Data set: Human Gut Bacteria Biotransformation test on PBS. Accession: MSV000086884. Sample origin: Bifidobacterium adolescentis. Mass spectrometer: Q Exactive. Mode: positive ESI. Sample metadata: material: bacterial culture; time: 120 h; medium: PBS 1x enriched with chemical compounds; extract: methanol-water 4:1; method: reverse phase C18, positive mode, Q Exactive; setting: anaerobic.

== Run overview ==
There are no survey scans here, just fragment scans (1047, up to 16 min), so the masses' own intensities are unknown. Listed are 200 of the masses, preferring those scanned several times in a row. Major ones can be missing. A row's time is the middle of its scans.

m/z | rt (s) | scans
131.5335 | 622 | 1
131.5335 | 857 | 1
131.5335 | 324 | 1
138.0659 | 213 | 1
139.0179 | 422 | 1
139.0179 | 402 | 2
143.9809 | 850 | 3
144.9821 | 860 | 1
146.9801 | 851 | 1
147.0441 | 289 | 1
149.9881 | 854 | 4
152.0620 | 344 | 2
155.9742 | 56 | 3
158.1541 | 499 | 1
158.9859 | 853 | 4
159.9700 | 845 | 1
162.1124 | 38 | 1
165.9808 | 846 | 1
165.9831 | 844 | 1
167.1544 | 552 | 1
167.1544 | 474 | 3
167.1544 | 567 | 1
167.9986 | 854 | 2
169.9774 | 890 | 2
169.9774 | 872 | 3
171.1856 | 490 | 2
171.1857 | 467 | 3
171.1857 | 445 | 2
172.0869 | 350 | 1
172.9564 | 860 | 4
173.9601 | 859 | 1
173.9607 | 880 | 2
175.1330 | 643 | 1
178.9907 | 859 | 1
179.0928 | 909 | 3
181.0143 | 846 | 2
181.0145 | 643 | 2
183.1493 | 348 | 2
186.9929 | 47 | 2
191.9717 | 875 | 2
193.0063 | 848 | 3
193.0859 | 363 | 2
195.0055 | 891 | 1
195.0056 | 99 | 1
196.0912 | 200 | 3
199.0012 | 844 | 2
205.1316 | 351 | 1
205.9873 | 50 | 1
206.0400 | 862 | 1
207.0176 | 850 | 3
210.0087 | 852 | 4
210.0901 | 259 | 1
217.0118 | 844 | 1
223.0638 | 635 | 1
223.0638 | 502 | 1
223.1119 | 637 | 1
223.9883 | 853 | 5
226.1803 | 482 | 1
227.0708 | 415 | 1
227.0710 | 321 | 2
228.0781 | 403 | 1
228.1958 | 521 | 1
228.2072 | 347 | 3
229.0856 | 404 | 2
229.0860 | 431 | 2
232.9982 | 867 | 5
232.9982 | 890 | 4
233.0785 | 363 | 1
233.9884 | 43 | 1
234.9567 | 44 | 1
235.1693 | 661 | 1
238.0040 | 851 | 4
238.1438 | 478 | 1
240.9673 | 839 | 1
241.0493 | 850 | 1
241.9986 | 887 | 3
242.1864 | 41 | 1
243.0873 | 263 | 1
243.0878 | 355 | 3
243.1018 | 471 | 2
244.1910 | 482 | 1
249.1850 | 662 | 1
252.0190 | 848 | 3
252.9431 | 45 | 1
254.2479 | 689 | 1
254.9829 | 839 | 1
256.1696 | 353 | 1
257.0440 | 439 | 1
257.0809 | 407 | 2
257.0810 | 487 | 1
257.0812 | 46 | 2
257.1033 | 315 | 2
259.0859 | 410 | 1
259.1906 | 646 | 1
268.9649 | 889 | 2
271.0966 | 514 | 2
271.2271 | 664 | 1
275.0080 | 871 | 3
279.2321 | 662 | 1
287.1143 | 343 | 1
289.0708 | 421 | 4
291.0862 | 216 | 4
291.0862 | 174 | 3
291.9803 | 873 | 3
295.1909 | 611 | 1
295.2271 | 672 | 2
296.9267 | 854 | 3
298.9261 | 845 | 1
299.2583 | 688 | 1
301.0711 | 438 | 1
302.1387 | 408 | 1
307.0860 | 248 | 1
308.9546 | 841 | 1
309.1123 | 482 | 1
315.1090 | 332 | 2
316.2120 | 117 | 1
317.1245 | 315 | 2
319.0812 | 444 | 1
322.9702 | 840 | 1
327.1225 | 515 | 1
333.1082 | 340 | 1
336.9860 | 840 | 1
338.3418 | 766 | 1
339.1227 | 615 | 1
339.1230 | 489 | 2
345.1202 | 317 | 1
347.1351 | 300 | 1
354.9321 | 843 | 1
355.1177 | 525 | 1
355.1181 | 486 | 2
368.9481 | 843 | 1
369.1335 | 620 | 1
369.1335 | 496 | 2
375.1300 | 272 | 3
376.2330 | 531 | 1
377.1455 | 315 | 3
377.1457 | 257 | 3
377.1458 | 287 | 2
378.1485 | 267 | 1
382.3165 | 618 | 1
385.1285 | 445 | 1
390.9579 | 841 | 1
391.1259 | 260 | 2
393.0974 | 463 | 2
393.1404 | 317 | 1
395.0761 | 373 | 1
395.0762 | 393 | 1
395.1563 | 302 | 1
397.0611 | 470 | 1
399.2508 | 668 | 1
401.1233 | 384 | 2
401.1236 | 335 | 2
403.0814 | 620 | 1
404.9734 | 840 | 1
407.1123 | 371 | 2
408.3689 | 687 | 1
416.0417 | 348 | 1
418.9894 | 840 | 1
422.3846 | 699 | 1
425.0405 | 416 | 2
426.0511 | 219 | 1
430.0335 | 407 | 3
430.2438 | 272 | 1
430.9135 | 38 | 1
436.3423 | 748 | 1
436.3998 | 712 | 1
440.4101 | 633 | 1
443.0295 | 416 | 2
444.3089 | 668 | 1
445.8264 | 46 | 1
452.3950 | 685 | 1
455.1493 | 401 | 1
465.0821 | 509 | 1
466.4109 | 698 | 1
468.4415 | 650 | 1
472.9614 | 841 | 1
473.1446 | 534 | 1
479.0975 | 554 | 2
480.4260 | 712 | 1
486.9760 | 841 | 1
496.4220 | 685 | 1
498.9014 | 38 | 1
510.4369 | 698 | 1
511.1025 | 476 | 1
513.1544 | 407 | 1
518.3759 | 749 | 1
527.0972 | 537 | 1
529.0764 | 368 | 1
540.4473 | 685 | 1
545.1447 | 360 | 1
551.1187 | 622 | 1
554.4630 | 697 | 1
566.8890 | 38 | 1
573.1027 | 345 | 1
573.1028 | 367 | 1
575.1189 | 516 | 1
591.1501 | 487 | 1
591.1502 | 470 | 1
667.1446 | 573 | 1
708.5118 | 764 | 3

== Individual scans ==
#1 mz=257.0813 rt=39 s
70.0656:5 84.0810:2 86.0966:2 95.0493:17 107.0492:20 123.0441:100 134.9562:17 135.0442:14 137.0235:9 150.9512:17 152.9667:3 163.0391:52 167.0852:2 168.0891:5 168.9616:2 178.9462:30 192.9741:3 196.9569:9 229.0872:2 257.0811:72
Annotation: Dihydrodaidzein, C15H12O4, [M+H]+, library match (level 2). SMILES O=C1c2ccc(O)cc2OCC1c1ccc(O)cc1. Belongs to Phenylpropanoids and polyketides > Isoflavonoids.
Annotated peaks:
- 257.0811 precursor
- 163.0391 C9H7O3+ (*C1COc2cc(O)ccc2C1=O)
- 137.0235 C7H5O3+
- 135.0442 C8H7O2+
- 123.0441 C7H7O2+
- 107.0492 C7H7O+
- 95.0493 C6H7O+ (*c1ccc(O)cc1)

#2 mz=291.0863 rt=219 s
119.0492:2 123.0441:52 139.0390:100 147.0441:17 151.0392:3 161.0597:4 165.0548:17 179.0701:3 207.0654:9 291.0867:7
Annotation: [M+H]+, C15H14O6, Oc1cc(O)c2c(c1)OC(c1ccc(O)c(O)c1)C(O)C2, epicatechin [level 2] The spectrum does not separate it from 3`,4,4`,5,7-Pentahydroxyflavan (Oc1cc(O)c2c(c1)OC(c1ccc(O)c(O)c1)CC2O).
Annotated peaks:
- 291.0867 precursor
- 207.0654 C11H11O4+
- 179.0701 C10H11O3+
- 165.0548 C9H9O3+
- 161.0597 C10H9O2+
- 151.0392 C8H7O3+
- 147.0441 C9H7O2+
- 139.0390 C7H7O3+
- 123.0441 C7H7O2+
- 119.0492 C8H7O+

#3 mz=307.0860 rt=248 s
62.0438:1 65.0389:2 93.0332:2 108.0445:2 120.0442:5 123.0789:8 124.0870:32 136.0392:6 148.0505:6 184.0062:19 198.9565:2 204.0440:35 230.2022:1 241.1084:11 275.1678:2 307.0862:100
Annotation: Likely Cc1cc(C)nc(NS(=O)(=O)c2ccc(NC=O)cc2)n1 (C13H14N4O3S, [M+H]+). Likely class: Benzene and substituted derivatives.
Annotated peaks:
- 307.0862 precursor
- 241.1084 C13H13N4O+
- 204.0440 C6H10N3O3S+
- 184.0062 C7H6NO3S+ (*S(=O)(=O)c1ccc(NC=O)cc1)
- 148.0505 C7H6N3O+
- 136.0392 C7H6NO2+
- 124.0870 C6H10N3+ (*Nc1nc(C)cc(C)n1)
- 123.0789 C6H9N3+•
- 120.0442 C7H6NO+ (*c1ccc(NC=O)cc1)
- 108.0445 C6H6NO+
- 93.0332 C6H5O+
- 65.0389 C5H5+
Possible structures for C13H14N4O3S [M+H]+ (probability):
- Cc1cc(C)nc(NS(=O)(=O)c2ccc(NC=O)cc2)n1, p=73%
- not listed, p=27%

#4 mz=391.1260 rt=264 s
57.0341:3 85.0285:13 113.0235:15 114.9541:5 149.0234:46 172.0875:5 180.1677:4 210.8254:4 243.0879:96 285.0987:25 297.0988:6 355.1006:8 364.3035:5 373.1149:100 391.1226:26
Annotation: [M+H]+ of C17H18N4O7; best candidate, uncertain: Cc1cc2nc3c(=O)[nH]c(=O)nc-3n(CC(O)C(O)C(O)C(=O)O)c2cc1C. Likely class: Pteridines and derivatives.
Annotated peaks:
- 391.1226 precursor
- 373.1149 C17H17N4O6+
- 297.0988 C15H13N4O3+
- 285.0987 C14H13N4O3+
- 243.0879 C12H11N4O2+
- 172.0875 C10H10N3+
- 149.0234 C8H5O3+
- 113.0235 C5H5O3+
- 85.0285 C4H5O2+
Possible structures for C17H18N4O7 [M+H]+ (probability):
- Cc1cc2nc3c(=O)[nH]c(=O)nc-3n(CC(O)C(O)C(O)C(=O)O)c2cc1C, p=60%
- not listed, p=40%

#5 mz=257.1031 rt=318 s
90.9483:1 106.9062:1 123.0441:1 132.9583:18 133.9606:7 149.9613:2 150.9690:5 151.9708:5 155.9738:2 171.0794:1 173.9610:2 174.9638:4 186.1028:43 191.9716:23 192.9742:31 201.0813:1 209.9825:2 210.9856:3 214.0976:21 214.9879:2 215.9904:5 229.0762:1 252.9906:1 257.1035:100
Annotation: Likely Lumiflavin, Cc1cc2nc3c(O)nc(=O)nc-3n(C)c2cc1C (C13H12N4O2, [M+H]+).

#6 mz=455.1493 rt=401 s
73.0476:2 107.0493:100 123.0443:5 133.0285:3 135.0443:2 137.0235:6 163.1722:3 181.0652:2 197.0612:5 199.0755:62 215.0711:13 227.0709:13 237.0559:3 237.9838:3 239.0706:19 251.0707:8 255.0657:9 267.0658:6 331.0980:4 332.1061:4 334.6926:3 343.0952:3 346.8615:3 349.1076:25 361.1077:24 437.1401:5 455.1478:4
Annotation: [M+H]+ of epsilon-viniferin (C28H22O6); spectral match. Oc1ccc(C=Cc2cc(O)cc3c2C(c2cc(O)cc(O)c2)C(c2ccc(O)cc2)O3)cc1.
Annotated peaks:
- 455.1478 precursor
- 361.1077 C22H17O5+
- 349.1076 C21H17O5+
- 267.0658 C16H11O4+
- 255.0657 C15H11O4+
- 251.0707 C16H11O3+
- 239.0706 C15H11O3+
- 227.0709 C14H11O3+
- 215.0711 C13H11O3+
- 199.0755 C13H11O2+
- 137.0235 C7H5O3+
- 123.0443 C7H7O2+
- 107.0493 C7H7O+

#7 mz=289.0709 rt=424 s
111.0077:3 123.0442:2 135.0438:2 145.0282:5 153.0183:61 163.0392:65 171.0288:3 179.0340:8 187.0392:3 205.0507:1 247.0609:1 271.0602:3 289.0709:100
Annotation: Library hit: Eriodictyol; C15H12O6; [M+H]+; O=C1CC(c2ccc(O)c(O)c2)Oc2cc(O)cc(O)c21. Ambiguous: O=C1c2cc(O)cc(O)c2OCC1c1ccc(O)c(O)c1 fits too.
Annotated peaks:
- 289.0709 precursor
- 271.0602 C15H11O5+
- 247.0609 C13H11O5+
- 187.0392 C11H7O3+
- 179.0340 C9H7O4+
- 171.0288 C7H7O5+
- 163.0392 C9H7O3+
- 153.0183 C7H5O4+
- 145.0282 C9H5O2+
- 135.0438 C8H7O2+
- 123.0442 C7H7O2+
- 111.0077 C5H3O3+

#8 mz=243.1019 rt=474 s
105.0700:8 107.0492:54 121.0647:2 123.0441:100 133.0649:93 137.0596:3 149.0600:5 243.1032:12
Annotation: Equol, C15H14O3, [M+H]+, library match (level 2). SMILES Oc1ccc(C2COc3cc(O)ccc3C2)cc1. (Phenylpropanoids and polyketides > Isoflavonoids).
Annotated peaks:
- 243.1032 precursor
- 149.0600 C9H9O2+ (*C1COc2cc(O)ccc2C1)
- 137.0596 C8H9O2+
- 133.0649 C9H9O+
- 123.0441 C7H7O2+
- 121.0647 C8H9O+
- 107.0492 C7H7O+ hydroxybenzyl
- 105.0700 C8H9+

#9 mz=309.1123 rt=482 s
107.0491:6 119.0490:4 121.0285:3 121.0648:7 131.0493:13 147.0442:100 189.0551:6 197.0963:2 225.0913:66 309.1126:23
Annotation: Bisdemethoxycurcumin, C19H16O4, [M+H]+, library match (level 2). SMILES O=C(C=Cc1ccc(O)cc1)CC(=O)C=Cc1ccc(O)cc1 The isomer 5-hydroxy-1,7-bis(4-hydroxyphenyl)hepta-1,4,6-trien-3-one (O=C(C=Cc1ccc(O)cc1)C=C(O)C=Cc1ccc(O)cc1) fits about as well.
Annotated peaks:
- 309.1126 precursor
- 225.0913 C15H13O2+
- 197.0963 C14H13O+
- 189.0551 C11H9O3+
- 147.0442 C9H7O2+
- 131.0493 C9H7O+
- 121.0648 C8H9O+
- 121.0285 C7H5O2+
- 119.0490 C8H7O+
- 107.0491 C7H7O+

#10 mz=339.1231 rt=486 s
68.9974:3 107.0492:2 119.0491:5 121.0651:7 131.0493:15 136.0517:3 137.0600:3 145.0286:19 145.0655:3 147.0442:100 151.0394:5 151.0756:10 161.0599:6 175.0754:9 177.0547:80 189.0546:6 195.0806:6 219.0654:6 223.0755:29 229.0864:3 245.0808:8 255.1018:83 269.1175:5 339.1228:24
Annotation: [M+H]+ of Demethoxycurcumin (C20H18O5); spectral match. COc1cc(C=CC(=O)CC(=O)C=Cc2ccc(O)cc2)ccc1O. (Phenylpropanoids and polyketides > Diarylheptanoids).
Annotated peaks:
- 339.1228 precursor
- 269.1175 C17H17O3+
- 255.1018 C16H15O3+
- 229.0864 C14H13O3+
- 223.0755 C15H11O2+
- 219.0654 C12H11O4+ (*C(=O)CC(=O)C=Cc1ccc(O)c(OC)c1)
- 195.0806 C14H11O+
- 189.0546 C11H9O3+
- 177.0547 C10H9O3+ feruloyl acylium
- 175.0754 C11H11O2+
- 161.0599 C10H9O2+ (*CC(=O)C=Cc1ccc(O)cc1)
- 151.0756 C9H11O2+
- 151.0394 C8H7O3+
- 147.0442 C9H7O2+ coumaroyl acylium
- 145.0655 C10H9O+
- 145.0286 C9H5O2+
- 137.0600 C8H9O2+
- 131.0493 C9H7O+
- 121.0651 C8H9O+ (*C=Cc1ccc(O)cc1)
- 119.0491 C8H7O+ (*C=Cc1ccc(O)cc1)
- 107.0492 C7H7O+
- 68.9974 C3HO2+

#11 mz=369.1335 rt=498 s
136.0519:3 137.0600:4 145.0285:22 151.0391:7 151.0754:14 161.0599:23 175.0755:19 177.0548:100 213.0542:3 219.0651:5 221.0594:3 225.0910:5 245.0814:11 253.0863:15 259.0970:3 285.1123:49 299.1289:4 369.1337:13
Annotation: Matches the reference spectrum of curcumin. Formula C21H20O6, ion [M+H]+, structure COc1cc(C=CC(=O)CC(=O)C=Cc2ccc(O)c(OC)c2)ccc1O. The spectrum does not separate it from COc1ccc(C=CC(=O)CC(=O)C=Cc2cccc(O)c2OC)cc1O.
Annotated peaks:
- 369.1337 precursor
- 299.1289 C18H19O4+
- 285.1123 C17H17O4+
- 259.0970 C15H15O4+
- 253.0863 C16H13O3+
- 245.0814 C14H13O4+
- 225.0910 C15H13O2+
- 221.0594 C15H9O2+
- 219.0651 C12H11O4+
- 213.0542 C13H9O3+
- 177.0548 C10H9O3+
- 175.0755 C11H11O2+
- 161.0599 C10H9O2+
- 151.0754 C9H11O2+
- 151.0391 C8H7O3+
- 145.0285 C9H5O2+
- 137.0600 C8H9O2+

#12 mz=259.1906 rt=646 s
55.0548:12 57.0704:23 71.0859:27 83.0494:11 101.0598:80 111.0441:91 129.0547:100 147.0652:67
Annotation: [M+H]+ of C14H26O4; probably Mono(2-ethylhexyl) adipate, CCCCC(CC)COC(=O)CCCCC(=O)O or a near isomer.
Annotated peaks:
- 147.0652 C6H11O4+
- 129.0547 C6H9O3+
- 111.0441 C6H7O2+
- 101.0598 C5H9O2+
- 83.0494 C5H7O+
- 71.0859 C5H11+
- 57.0704 C4H9+
- 55.0548 C4H7+
Possible structures for C14H26O4 [M+H]+ (probability):
- Mono(2-ethylhexyl) adipate, CCCCC(CC)COC(=O)CCCCC(=O)O, p=40%
- Diisobutyl adipate, CC(C)COC(=O)CCCCC(=O)OCC(C)C, p=4%
- not listed, p=56%

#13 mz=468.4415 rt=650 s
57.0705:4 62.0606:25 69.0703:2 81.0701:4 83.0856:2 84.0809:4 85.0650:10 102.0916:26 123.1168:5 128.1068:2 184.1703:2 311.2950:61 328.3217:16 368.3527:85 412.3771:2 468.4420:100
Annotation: [M+H]+ of C29H57NO3; probably CCCCCCCCCCCCCCCCCC(=O)OCCN1C(C)(C)CC(O)CC1(C)C or a near isomer. Likely class: Fatty Acyls.
Annotated peaks:
- 468.4420 precursor
- 368.3527 C23H46NO2+
- 328.3217 C20H42NO2+
- 311.2950 C20H39O2+
- 123.1168 C9H15+
- 102.0916 C5H12NO+
- 85.0650 C5H9O+
- 84.0809 C5H10N+
- 81.0701 C6H9+
- 62.0606 C2H8NO+
- 57.0705 C4H9+

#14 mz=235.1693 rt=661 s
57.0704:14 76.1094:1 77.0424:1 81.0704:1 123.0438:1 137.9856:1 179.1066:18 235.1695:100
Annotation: Likely 3,5-Ditert-butyl-4-hydroxybenzaldehyde, CC(C)(C)c1cc(C=O)cc(C(C)(C)C)c1O (C15H22O2, [M+H]+).
Annotated peaks:
- 235.1695 precursor
- 179.1066 C11H15O2+ (*c1cc(C=O)cc(C(C)(C)C)c1O)
- 123.0438 C7H7O2+
- 81.0704 C6H9+
- 57.0704 C4H9+ (*C(C)(C)C)
Possible structures for C15H22O2 [M+H]+ (probability):
- 3,5-Ditert-butyl-4-hydroxybenzaldehyde, CC(C)(C)c1cc(C=O)cc(C(C)(C)C)c1O, p=88%
- 3,5-Di-tert-butylsalicylaldehyde, CC(C)(C)c1cc(C=O)c(O)c(C(C)(C)C)c1, p=6%
- not listed, p=6%

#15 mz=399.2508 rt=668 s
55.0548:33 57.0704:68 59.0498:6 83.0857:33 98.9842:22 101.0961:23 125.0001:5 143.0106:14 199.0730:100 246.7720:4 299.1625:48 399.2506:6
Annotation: Tri(butoxyethyl)phosphate, CCCCOCCOP(=O)(OCCOCCCC)OCCOCCCC; C18H39O7P, [M+H]+. No standard was run. Likely class: Organic phosphoric acids and derivatives.
Annotated peaks:
- 399.2506 precursor
- 299.1625 C12H28O6P+ (*OP(=O)(OCCOCCCC)OCCOCCCC)
- 199.0730 C6H16O5P+
- 143.0106 C2H8O5P+
- 125.0001 C2H6O4P+
- 101.0961 C6H13O+ (*CCOCCCC)
- 98.9842 H4O4P+
- 83.0857 C6H11+
- 59.0498 C3H7O+
- 57.0704 C4H9+ (*CCCC)
- 55.0548 C4H7+
Possible structures for C18H39O7P [M+H]+ (probability):
- Tri(butoxyethyl)phosphate, CCCCOCCOP(=O)(OCCOCCCC)OCCOCCCC, p=97%
- not listed, p=3%

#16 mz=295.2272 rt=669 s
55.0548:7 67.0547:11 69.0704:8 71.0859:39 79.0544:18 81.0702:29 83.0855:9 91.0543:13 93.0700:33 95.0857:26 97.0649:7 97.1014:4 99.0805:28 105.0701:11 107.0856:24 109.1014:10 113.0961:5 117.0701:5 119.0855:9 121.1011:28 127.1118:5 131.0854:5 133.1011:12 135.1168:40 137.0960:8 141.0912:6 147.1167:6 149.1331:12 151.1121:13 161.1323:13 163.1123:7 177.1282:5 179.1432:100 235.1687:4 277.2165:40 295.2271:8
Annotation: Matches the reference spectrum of FA 18:3;O: C18H30O3, ion [M+H]+. (fatty acid).
Annotated peaks:
- 295.2271 precursor
- 277.2165 C18H29O2+
- 235.1687 C15H23O2+
- 179.1432 C12H19O+
- 177.1282 C12H17O+
- 163.1123 C11H15O+
- 161.1323 C12H17+
- 151.1121 C10H15O+
- 149.1331 C11H17+
- 147.1167 C11H15+
- 141.0912 C8H13O2+
- 137.0960 C9H13O+
- 135.1168 C10H15+
- 133.1011 C10H13+
- 131.0854 C10H11+
- 121.1011 C9H13+
- 119.0855 C9H11+
- 109.1014 C8H13+
- 107.0856 C8H11+
- 105.0701 C8H9+
- 99.0805 C6H11O+
- 97.1014 C7H13+
- 97.0649 C6H9O+
- 95.0857 C7H11+
- 93.0700 C7H9+
- 91.0543 C7H7+
- 83.0855 C6H11+
- 81.0702 C6H9+
- 79.0544 C6H7+
- 71.0859 C5H11+
- 69.0704 C5H9+
- 67.0547 C5H7+
- 55.0548 C4H7+

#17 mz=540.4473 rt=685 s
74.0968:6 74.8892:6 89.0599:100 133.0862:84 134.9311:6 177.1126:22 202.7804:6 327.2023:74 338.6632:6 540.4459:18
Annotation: [M+NH4]+ of C28H58O8; a weak lead is CCCCCCCCCCCCCCOCCOCCOCCOCCOCCOCCOCCO or something close to it. Likely class: Organooxygen compounds.
Annotated peaks:
- 540.4459 precursor
- 327.2023 C14H31O8+

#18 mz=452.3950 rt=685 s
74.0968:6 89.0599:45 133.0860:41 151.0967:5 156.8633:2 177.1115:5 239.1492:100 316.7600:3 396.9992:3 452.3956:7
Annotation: [M+NH4]+ of C24H50O6; probably CCCCCCCCCCCCCCOCCOCCOCCOCCOCCO or a near isomer. Likely class: Organooxygen compounds.
Annotated peaks:
- 452.3956 precursor
- 239.1492 C10H23O6+
- 151.0967 C6H15O4+

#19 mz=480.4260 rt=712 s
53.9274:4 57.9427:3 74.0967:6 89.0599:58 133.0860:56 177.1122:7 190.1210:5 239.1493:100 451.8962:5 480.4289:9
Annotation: [M+NH4]+ of C26H54O6; a weak lead is 2-[2-[2-[2-(2-hexadecoxyethoxy)ethoxy]ethoxy]ethoxy]ethanol, CCCCCCCCCCCCCCCCOCCOCCOCCOCCOCCO or something close to it. Likely class: Organooxygen compounds.
Annotated peaks:
- 480.4289 precursor
- 239.1493 C10H23O6+

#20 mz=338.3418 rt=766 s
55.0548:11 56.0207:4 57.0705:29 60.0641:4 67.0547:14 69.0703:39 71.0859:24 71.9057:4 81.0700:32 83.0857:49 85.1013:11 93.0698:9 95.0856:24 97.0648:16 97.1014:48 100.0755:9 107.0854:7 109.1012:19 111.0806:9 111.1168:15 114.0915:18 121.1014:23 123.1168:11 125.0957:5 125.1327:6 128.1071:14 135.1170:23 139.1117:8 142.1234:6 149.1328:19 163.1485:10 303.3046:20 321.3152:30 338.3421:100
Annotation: Lipid FA 22:1 amide (C22H43NO, [M+H]+), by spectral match. Double-bond position and branching are not determined. Belongs to fatty acid amide.
Annotated peaks:
- 338.3421 precursor
- 321.3152 C22H41O+
- 303.3046 C22H39+
- 163.1485 C12H19+
- 149.1328 C11H17+
- 142.1234 C8H16NO+
- 139.1117 C9H15O+
- 135.1170 C10H15+
- 128.1071 C7H14NO+
- 125.1327 C9H17+
- 125.0957 C8H13O+
- 123.1168 C9H15+
- 121.1014 C9H13+
- 114.0915 C6H12NO+
- 111.1168 C8H15+
- 111.0806 C7H11O+
- 109.1012 C8H13+
- 107.0854 C8H11+
- 100.0755 C5H10NO+
- 97.1014 C7H13+
- 97.0648 C6H9O+
- 95.0856 C7H11+
- 93.0698 C7H9+
- 85.1013 C6H13+
- 83.0857 C6H11+
- 81.0700 C6H9+
- 71.0859 C5H11+
- 69.0703 C5H9+
- 67.0547 C5H7+
- 57.0705 C4H9+
- 55.0548 C4H7+

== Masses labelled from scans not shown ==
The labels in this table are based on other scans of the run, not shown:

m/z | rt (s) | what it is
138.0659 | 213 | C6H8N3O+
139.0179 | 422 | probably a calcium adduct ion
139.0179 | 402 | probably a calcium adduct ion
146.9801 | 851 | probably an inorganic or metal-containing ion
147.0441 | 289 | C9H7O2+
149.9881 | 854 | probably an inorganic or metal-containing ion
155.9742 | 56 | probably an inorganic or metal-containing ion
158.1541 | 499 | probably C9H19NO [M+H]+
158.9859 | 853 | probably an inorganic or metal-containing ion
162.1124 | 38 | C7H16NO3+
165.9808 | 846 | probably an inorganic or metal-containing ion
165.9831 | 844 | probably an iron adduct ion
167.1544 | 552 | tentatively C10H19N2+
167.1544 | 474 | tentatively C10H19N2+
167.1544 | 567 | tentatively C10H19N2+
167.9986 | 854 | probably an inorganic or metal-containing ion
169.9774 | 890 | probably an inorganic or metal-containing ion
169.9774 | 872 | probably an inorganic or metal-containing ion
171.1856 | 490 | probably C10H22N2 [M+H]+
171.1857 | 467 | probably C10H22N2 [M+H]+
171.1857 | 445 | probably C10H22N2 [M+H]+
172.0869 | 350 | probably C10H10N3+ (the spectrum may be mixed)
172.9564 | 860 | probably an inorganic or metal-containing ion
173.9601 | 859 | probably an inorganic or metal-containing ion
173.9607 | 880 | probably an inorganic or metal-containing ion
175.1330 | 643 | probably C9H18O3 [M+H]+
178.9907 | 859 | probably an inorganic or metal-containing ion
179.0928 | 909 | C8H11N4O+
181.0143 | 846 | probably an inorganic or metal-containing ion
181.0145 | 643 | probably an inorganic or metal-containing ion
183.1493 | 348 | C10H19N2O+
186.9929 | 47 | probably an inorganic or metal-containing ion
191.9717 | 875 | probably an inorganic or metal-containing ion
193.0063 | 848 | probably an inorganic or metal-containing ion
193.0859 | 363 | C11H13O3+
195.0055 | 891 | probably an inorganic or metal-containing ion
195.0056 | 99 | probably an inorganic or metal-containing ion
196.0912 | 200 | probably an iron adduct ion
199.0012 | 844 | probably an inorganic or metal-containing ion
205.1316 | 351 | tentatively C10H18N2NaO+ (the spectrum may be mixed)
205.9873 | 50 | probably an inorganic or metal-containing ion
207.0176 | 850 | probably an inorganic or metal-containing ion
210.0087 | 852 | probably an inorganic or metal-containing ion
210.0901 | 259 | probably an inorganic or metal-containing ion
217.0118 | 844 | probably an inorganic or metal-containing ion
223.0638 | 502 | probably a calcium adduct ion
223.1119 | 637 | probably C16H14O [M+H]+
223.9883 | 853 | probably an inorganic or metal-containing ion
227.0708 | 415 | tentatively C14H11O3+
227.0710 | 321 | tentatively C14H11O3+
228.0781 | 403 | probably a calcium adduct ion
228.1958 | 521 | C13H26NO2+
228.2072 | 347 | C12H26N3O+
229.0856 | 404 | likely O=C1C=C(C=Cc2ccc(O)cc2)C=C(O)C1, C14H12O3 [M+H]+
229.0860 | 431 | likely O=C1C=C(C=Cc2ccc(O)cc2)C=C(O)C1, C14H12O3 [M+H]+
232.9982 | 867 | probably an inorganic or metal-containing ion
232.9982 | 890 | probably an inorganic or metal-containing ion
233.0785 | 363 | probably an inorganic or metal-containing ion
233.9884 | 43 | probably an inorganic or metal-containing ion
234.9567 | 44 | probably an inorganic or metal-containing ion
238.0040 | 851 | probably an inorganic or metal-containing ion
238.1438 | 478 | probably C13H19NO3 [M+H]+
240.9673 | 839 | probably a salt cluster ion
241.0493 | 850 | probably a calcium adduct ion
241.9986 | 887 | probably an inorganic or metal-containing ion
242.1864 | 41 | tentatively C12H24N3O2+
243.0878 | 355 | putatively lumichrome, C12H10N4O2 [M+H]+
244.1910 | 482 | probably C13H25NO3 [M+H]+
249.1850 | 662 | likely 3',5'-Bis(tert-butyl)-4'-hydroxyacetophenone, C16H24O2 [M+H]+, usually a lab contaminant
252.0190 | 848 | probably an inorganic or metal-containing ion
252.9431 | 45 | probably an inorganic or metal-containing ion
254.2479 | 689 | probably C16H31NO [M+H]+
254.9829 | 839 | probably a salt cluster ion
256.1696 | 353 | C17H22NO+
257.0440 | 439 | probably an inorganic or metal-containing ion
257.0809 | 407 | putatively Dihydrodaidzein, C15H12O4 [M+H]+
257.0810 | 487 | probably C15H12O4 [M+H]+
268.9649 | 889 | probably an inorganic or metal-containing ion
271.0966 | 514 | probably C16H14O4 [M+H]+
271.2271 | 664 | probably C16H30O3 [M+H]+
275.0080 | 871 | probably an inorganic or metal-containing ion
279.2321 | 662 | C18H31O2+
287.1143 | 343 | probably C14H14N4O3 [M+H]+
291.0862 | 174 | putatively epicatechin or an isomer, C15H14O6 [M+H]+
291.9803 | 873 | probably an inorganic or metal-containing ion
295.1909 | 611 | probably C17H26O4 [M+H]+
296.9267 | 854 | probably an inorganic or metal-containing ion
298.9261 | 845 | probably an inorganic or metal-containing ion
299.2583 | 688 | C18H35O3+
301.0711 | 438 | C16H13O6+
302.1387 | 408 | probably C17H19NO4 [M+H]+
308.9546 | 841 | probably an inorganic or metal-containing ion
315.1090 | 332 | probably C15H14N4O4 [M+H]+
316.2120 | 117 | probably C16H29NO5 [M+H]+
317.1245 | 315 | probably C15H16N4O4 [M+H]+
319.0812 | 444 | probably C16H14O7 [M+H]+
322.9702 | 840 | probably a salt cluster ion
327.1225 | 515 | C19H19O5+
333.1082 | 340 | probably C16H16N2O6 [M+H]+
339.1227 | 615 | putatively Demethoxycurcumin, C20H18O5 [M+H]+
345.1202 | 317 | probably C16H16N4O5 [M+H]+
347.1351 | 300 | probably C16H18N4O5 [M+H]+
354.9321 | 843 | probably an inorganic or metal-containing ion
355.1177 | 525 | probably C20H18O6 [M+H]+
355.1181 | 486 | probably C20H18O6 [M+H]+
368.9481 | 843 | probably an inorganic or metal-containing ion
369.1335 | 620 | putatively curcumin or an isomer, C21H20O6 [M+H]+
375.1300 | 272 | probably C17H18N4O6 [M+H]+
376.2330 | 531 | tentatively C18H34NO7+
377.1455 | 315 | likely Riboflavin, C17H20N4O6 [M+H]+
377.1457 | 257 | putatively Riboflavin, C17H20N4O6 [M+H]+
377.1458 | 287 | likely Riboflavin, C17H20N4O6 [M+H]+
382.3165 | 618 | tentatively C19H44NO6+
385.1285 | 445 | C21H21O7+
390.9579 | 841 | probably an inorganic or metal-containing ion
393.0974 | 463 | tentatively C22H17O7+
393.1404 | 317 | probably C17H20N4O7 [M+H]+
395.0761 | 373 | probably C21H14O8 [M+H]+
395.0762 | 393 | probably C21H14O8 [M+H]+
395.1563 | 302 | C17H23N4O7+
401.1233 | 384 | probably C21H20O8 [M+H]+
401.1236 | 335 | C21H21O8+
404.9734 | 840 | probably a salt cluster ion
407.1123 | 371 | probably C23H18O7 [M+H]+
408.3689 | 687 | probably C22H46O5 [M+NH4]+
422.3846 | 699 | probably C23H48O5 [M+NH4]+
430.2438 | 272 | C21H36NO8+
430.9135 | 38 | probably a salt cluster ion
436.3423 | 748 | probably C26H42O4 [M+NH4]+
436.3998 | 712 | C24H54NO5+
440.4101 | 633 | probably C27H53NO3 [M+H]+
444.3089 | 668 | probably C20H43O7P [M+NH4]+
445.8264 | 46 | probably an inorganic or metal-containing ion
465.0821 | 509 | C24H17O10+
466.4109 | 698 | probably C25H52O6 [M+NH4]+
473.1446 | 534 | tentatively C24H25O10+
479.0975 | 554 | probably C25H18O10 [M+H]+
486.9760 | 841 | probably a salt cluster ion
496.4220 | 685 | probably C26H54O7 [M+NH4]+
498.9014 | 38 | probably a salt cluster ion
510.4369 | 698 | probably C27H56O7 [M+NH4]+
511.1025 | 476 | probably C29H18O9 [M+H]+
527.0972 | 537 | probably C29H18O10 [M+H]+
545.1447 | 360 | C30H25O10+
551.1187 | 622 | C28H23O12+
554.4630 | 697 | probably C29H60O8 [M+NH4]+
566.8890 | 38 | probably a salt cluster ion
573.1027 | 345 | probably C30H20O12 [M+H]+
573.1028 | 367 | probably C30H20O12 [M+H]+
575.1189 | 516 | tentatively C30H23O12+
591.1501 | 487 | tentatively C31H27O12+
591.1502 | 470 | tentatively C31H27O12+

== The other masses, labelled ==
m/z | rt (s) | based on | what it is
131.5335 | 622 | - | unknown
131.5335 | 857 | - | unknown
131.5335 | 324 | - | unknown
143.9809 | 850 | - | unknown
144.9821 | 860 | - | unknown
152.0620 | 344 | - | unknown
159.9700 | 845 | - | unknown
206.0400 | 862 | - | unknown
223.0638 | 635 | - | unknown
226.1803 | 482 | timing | probably [M+H-H2O]+ of the molecule that gives 244.1910 (C13H25NO3)
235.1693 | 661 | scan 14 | likely 3,5-Ditert-butyl-4-hydroxybenzaldehyde, C15H22O2 [M+H]+, usually a lab contaminant
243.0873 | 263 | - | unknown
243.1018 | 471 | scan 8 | putatively Equol, C15H14O3 [M+H]+
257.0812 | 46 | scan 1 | putatively Dihydrodaidzein, C15H12O4 [M+H]+
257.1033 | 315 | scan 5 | likely Lumiflavin, C13H12N4O2 [M+H]+
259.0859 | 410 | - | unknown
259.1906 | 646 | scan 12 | likely Mono(2-ethylhexyl) adipate or an isomer, C14H26O4 [M+H]+, usually a lab contaminant
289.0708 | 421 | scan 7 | putatively Eriodictyol or an isomer, C15H12O6 [M+H]+
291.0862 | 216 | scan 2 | putatively epicatechin or an isomer, C15H14O6 [M+H]+
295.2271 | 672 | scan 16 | putatively FA 18:3;O, C18H30O3 [M+H]+
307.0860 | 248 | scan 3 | likely Cc1cc(C)nc(NS(=O)(=O)c2ccc(NC=O)cc2)n1, C13H14N4O3S [M+H]+
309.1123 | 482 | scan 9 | putatively Bisdemethoxycurcumin or an isomer, C19H16O4 [M+H]+
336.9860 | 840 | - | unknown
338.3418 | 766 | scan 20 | putatively FA 22:1 amide, C22H43NO [M+H]+, usually a lab contaminant
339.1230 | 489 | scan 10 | putatively Demethoxycurcumin, C20H18O5 [M+H]+
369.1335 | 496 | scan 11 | putatively curcumin or an isomer, C21H20O6 [M+H]+
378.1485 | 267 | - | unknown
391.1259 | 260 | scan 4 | tentatively Cc1cc2nc3c(=O)[nH]c(=O)nc-3n(CC(O)C(O)C(O)C(=O)O)c2cc1C, C17H18N4O7 [M+H]+
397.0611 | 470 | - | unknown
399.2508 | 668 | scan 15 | Tri(butoxyethyl)phosphate, C18H39O7P [M+H]+, usually a lab contaminant
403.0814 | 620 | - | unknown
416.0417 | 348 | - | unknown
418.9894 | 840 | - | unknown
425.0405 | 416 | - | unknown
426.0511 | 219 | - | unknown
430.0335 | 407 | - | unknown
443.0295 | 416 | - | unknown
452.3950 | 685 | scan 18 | likely CCCCCCCCCCCCCCOCCOCCOCCOCCOCCO or an isomer, C24H50O6 [M+NH4]+, usually a lab contaminant
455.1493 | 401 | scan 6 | putatively epsilon-viniferin, C28H22O6 [M+H]+
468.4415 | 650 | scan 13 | likely CCCCCCCCCCCCCCCCCC(=O)OCCN1C(C)(C)CC(O)CC1(C)C or an isomer, C29H57NO3 [M+H]+, usually a lab contaminant
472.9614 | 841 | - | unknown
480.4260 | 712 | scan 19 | tentatively 2-[2-[2-[2-(2-hexadecoxyethoxy)ethoxy]ethoxy]ethoxy]ethanol or an isomer, C26H54O6 [M+NH4]+, usually a lab contaminant
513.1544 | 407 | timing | probably [2M+H]+ of the molecule that gives 257.0809 (putatively Dihydrodaidzein)
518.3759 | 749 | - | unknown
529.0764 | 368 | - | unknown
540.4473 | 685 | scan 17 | tentatively CCCCCCCCCCCCCCOCCOCCOCCOCCOCCOCCOCCO or an isomer, C28H58O8 [M+NH4]+, usually a lab contaminant
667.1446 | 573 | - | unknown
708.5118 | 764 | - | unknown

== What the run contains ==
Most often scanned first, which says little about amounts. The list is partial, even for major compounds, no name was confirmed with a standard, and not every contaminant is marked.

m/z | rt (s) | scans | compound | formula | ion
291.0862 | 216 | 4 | putatively epicatechin or an isomer | C15H14O6 | [M+H]+
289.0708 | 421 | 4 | putatively Eriodictyol or an isomer | C15H12O6 | [M+H]+
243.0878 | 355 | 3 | putatively lumichrome | C12H10N4O2 | [M+H]+
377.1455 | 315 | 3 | likely Riboflavin | C17H20N4O6 | [M+H]+
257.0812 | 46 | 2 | putatively Dihydrodaidzein | C15H12O4 | [M+H]+
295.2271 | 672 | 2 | putatively FA 18:3;O | C18H30O3 | [M+H]+
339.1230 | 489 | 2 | putatively Demethoxycurcumin | C20H18O5 | [M+H]+
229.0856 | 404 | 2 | likely O=C1C=C(C=Cc2ccc(O)cc2)C=C(O)C1 | C14H12O3 | [M+H]+
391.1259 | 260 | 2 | tentatively Cc1cc2nc3c(=O)[nH]c(=O)nc-3n(CC(O)C(O)C(O)C(=O)O)c2cc1C | C17H18N4O7 | [M+H]+
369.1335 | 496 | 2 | putatively curcumin or an isomer | C21H20O6 | [M+H]+
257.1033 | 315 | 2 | likely Lumiflavin | C13H12N4O2 | [M+H]+
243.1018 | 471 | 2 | putatively Equol | C15H14O3 | [M+H]+
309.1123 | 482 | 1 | putatively Bisdemethoxycurcumin or an isomer | C19H16O4 | [M+H]+
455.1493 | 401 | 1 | putatively epsilon-viniferin | C28H22O6 | [M+H]+
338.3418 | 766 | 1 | putatively FA 22:1 amide, usually a lab contaminant | C22H43NO | [M+H]+
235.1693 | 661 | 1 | likely 3,5-Ditert-butyl-4-hydroxybenzaldehyde, usually a lab contaminant | C15H22O2 | [M+H]+
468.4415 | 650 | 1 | likely CCCCCCCCCCCCCCCCCC(=O)OCCN1C(C)(C)CC(O)CC1(C)C or an isomer, usually a lab contaminant | C29H57NO3 | [M+H]+
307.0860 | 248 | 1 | likely Cc1cc(C)nc(NS(=O)(=O)c2ccc(NC=O)cc2)n1 | C13H14N4O3S | [M+H]+
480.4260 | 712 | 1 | tentatively 2-[2-[2-[2-(2-hexadecoxyethoxy)ethoxy]ethoxy]ethoxy]ethanol or an isomer, usually a lab contaminant | C26H54O6 | [M+NH4]+
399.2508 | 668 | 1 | Tri(butoxyethyl)phosphate, usually a lab contaminant | C18H39O7P | [M+H]+
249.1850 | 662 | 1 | likely 3',5'-Bis(tert-butyl)-4'-hydroxyacetophenone, usually a lab contaminant | C16H24O2 | [M+H]+
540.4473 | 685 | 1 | tentatively CCCCCCCCCCCCCCOCCOCCOCCOCCOCCOCCOCCO or an isomer, usually a lab contaminant | C28H58O8 | [M+NH4]+
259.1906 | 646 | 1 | likely Mono(2-ethylhexyl) adipate or an isomer, usually a lab contaminant | C14H26O4 | [M+H]+
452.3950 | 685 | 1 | likely CCCCCCCCCCCCCCOCCOCCOCCOCCOCCO or an isomer, usually a lab contaminant | C24H50O6 | [M+NH4]+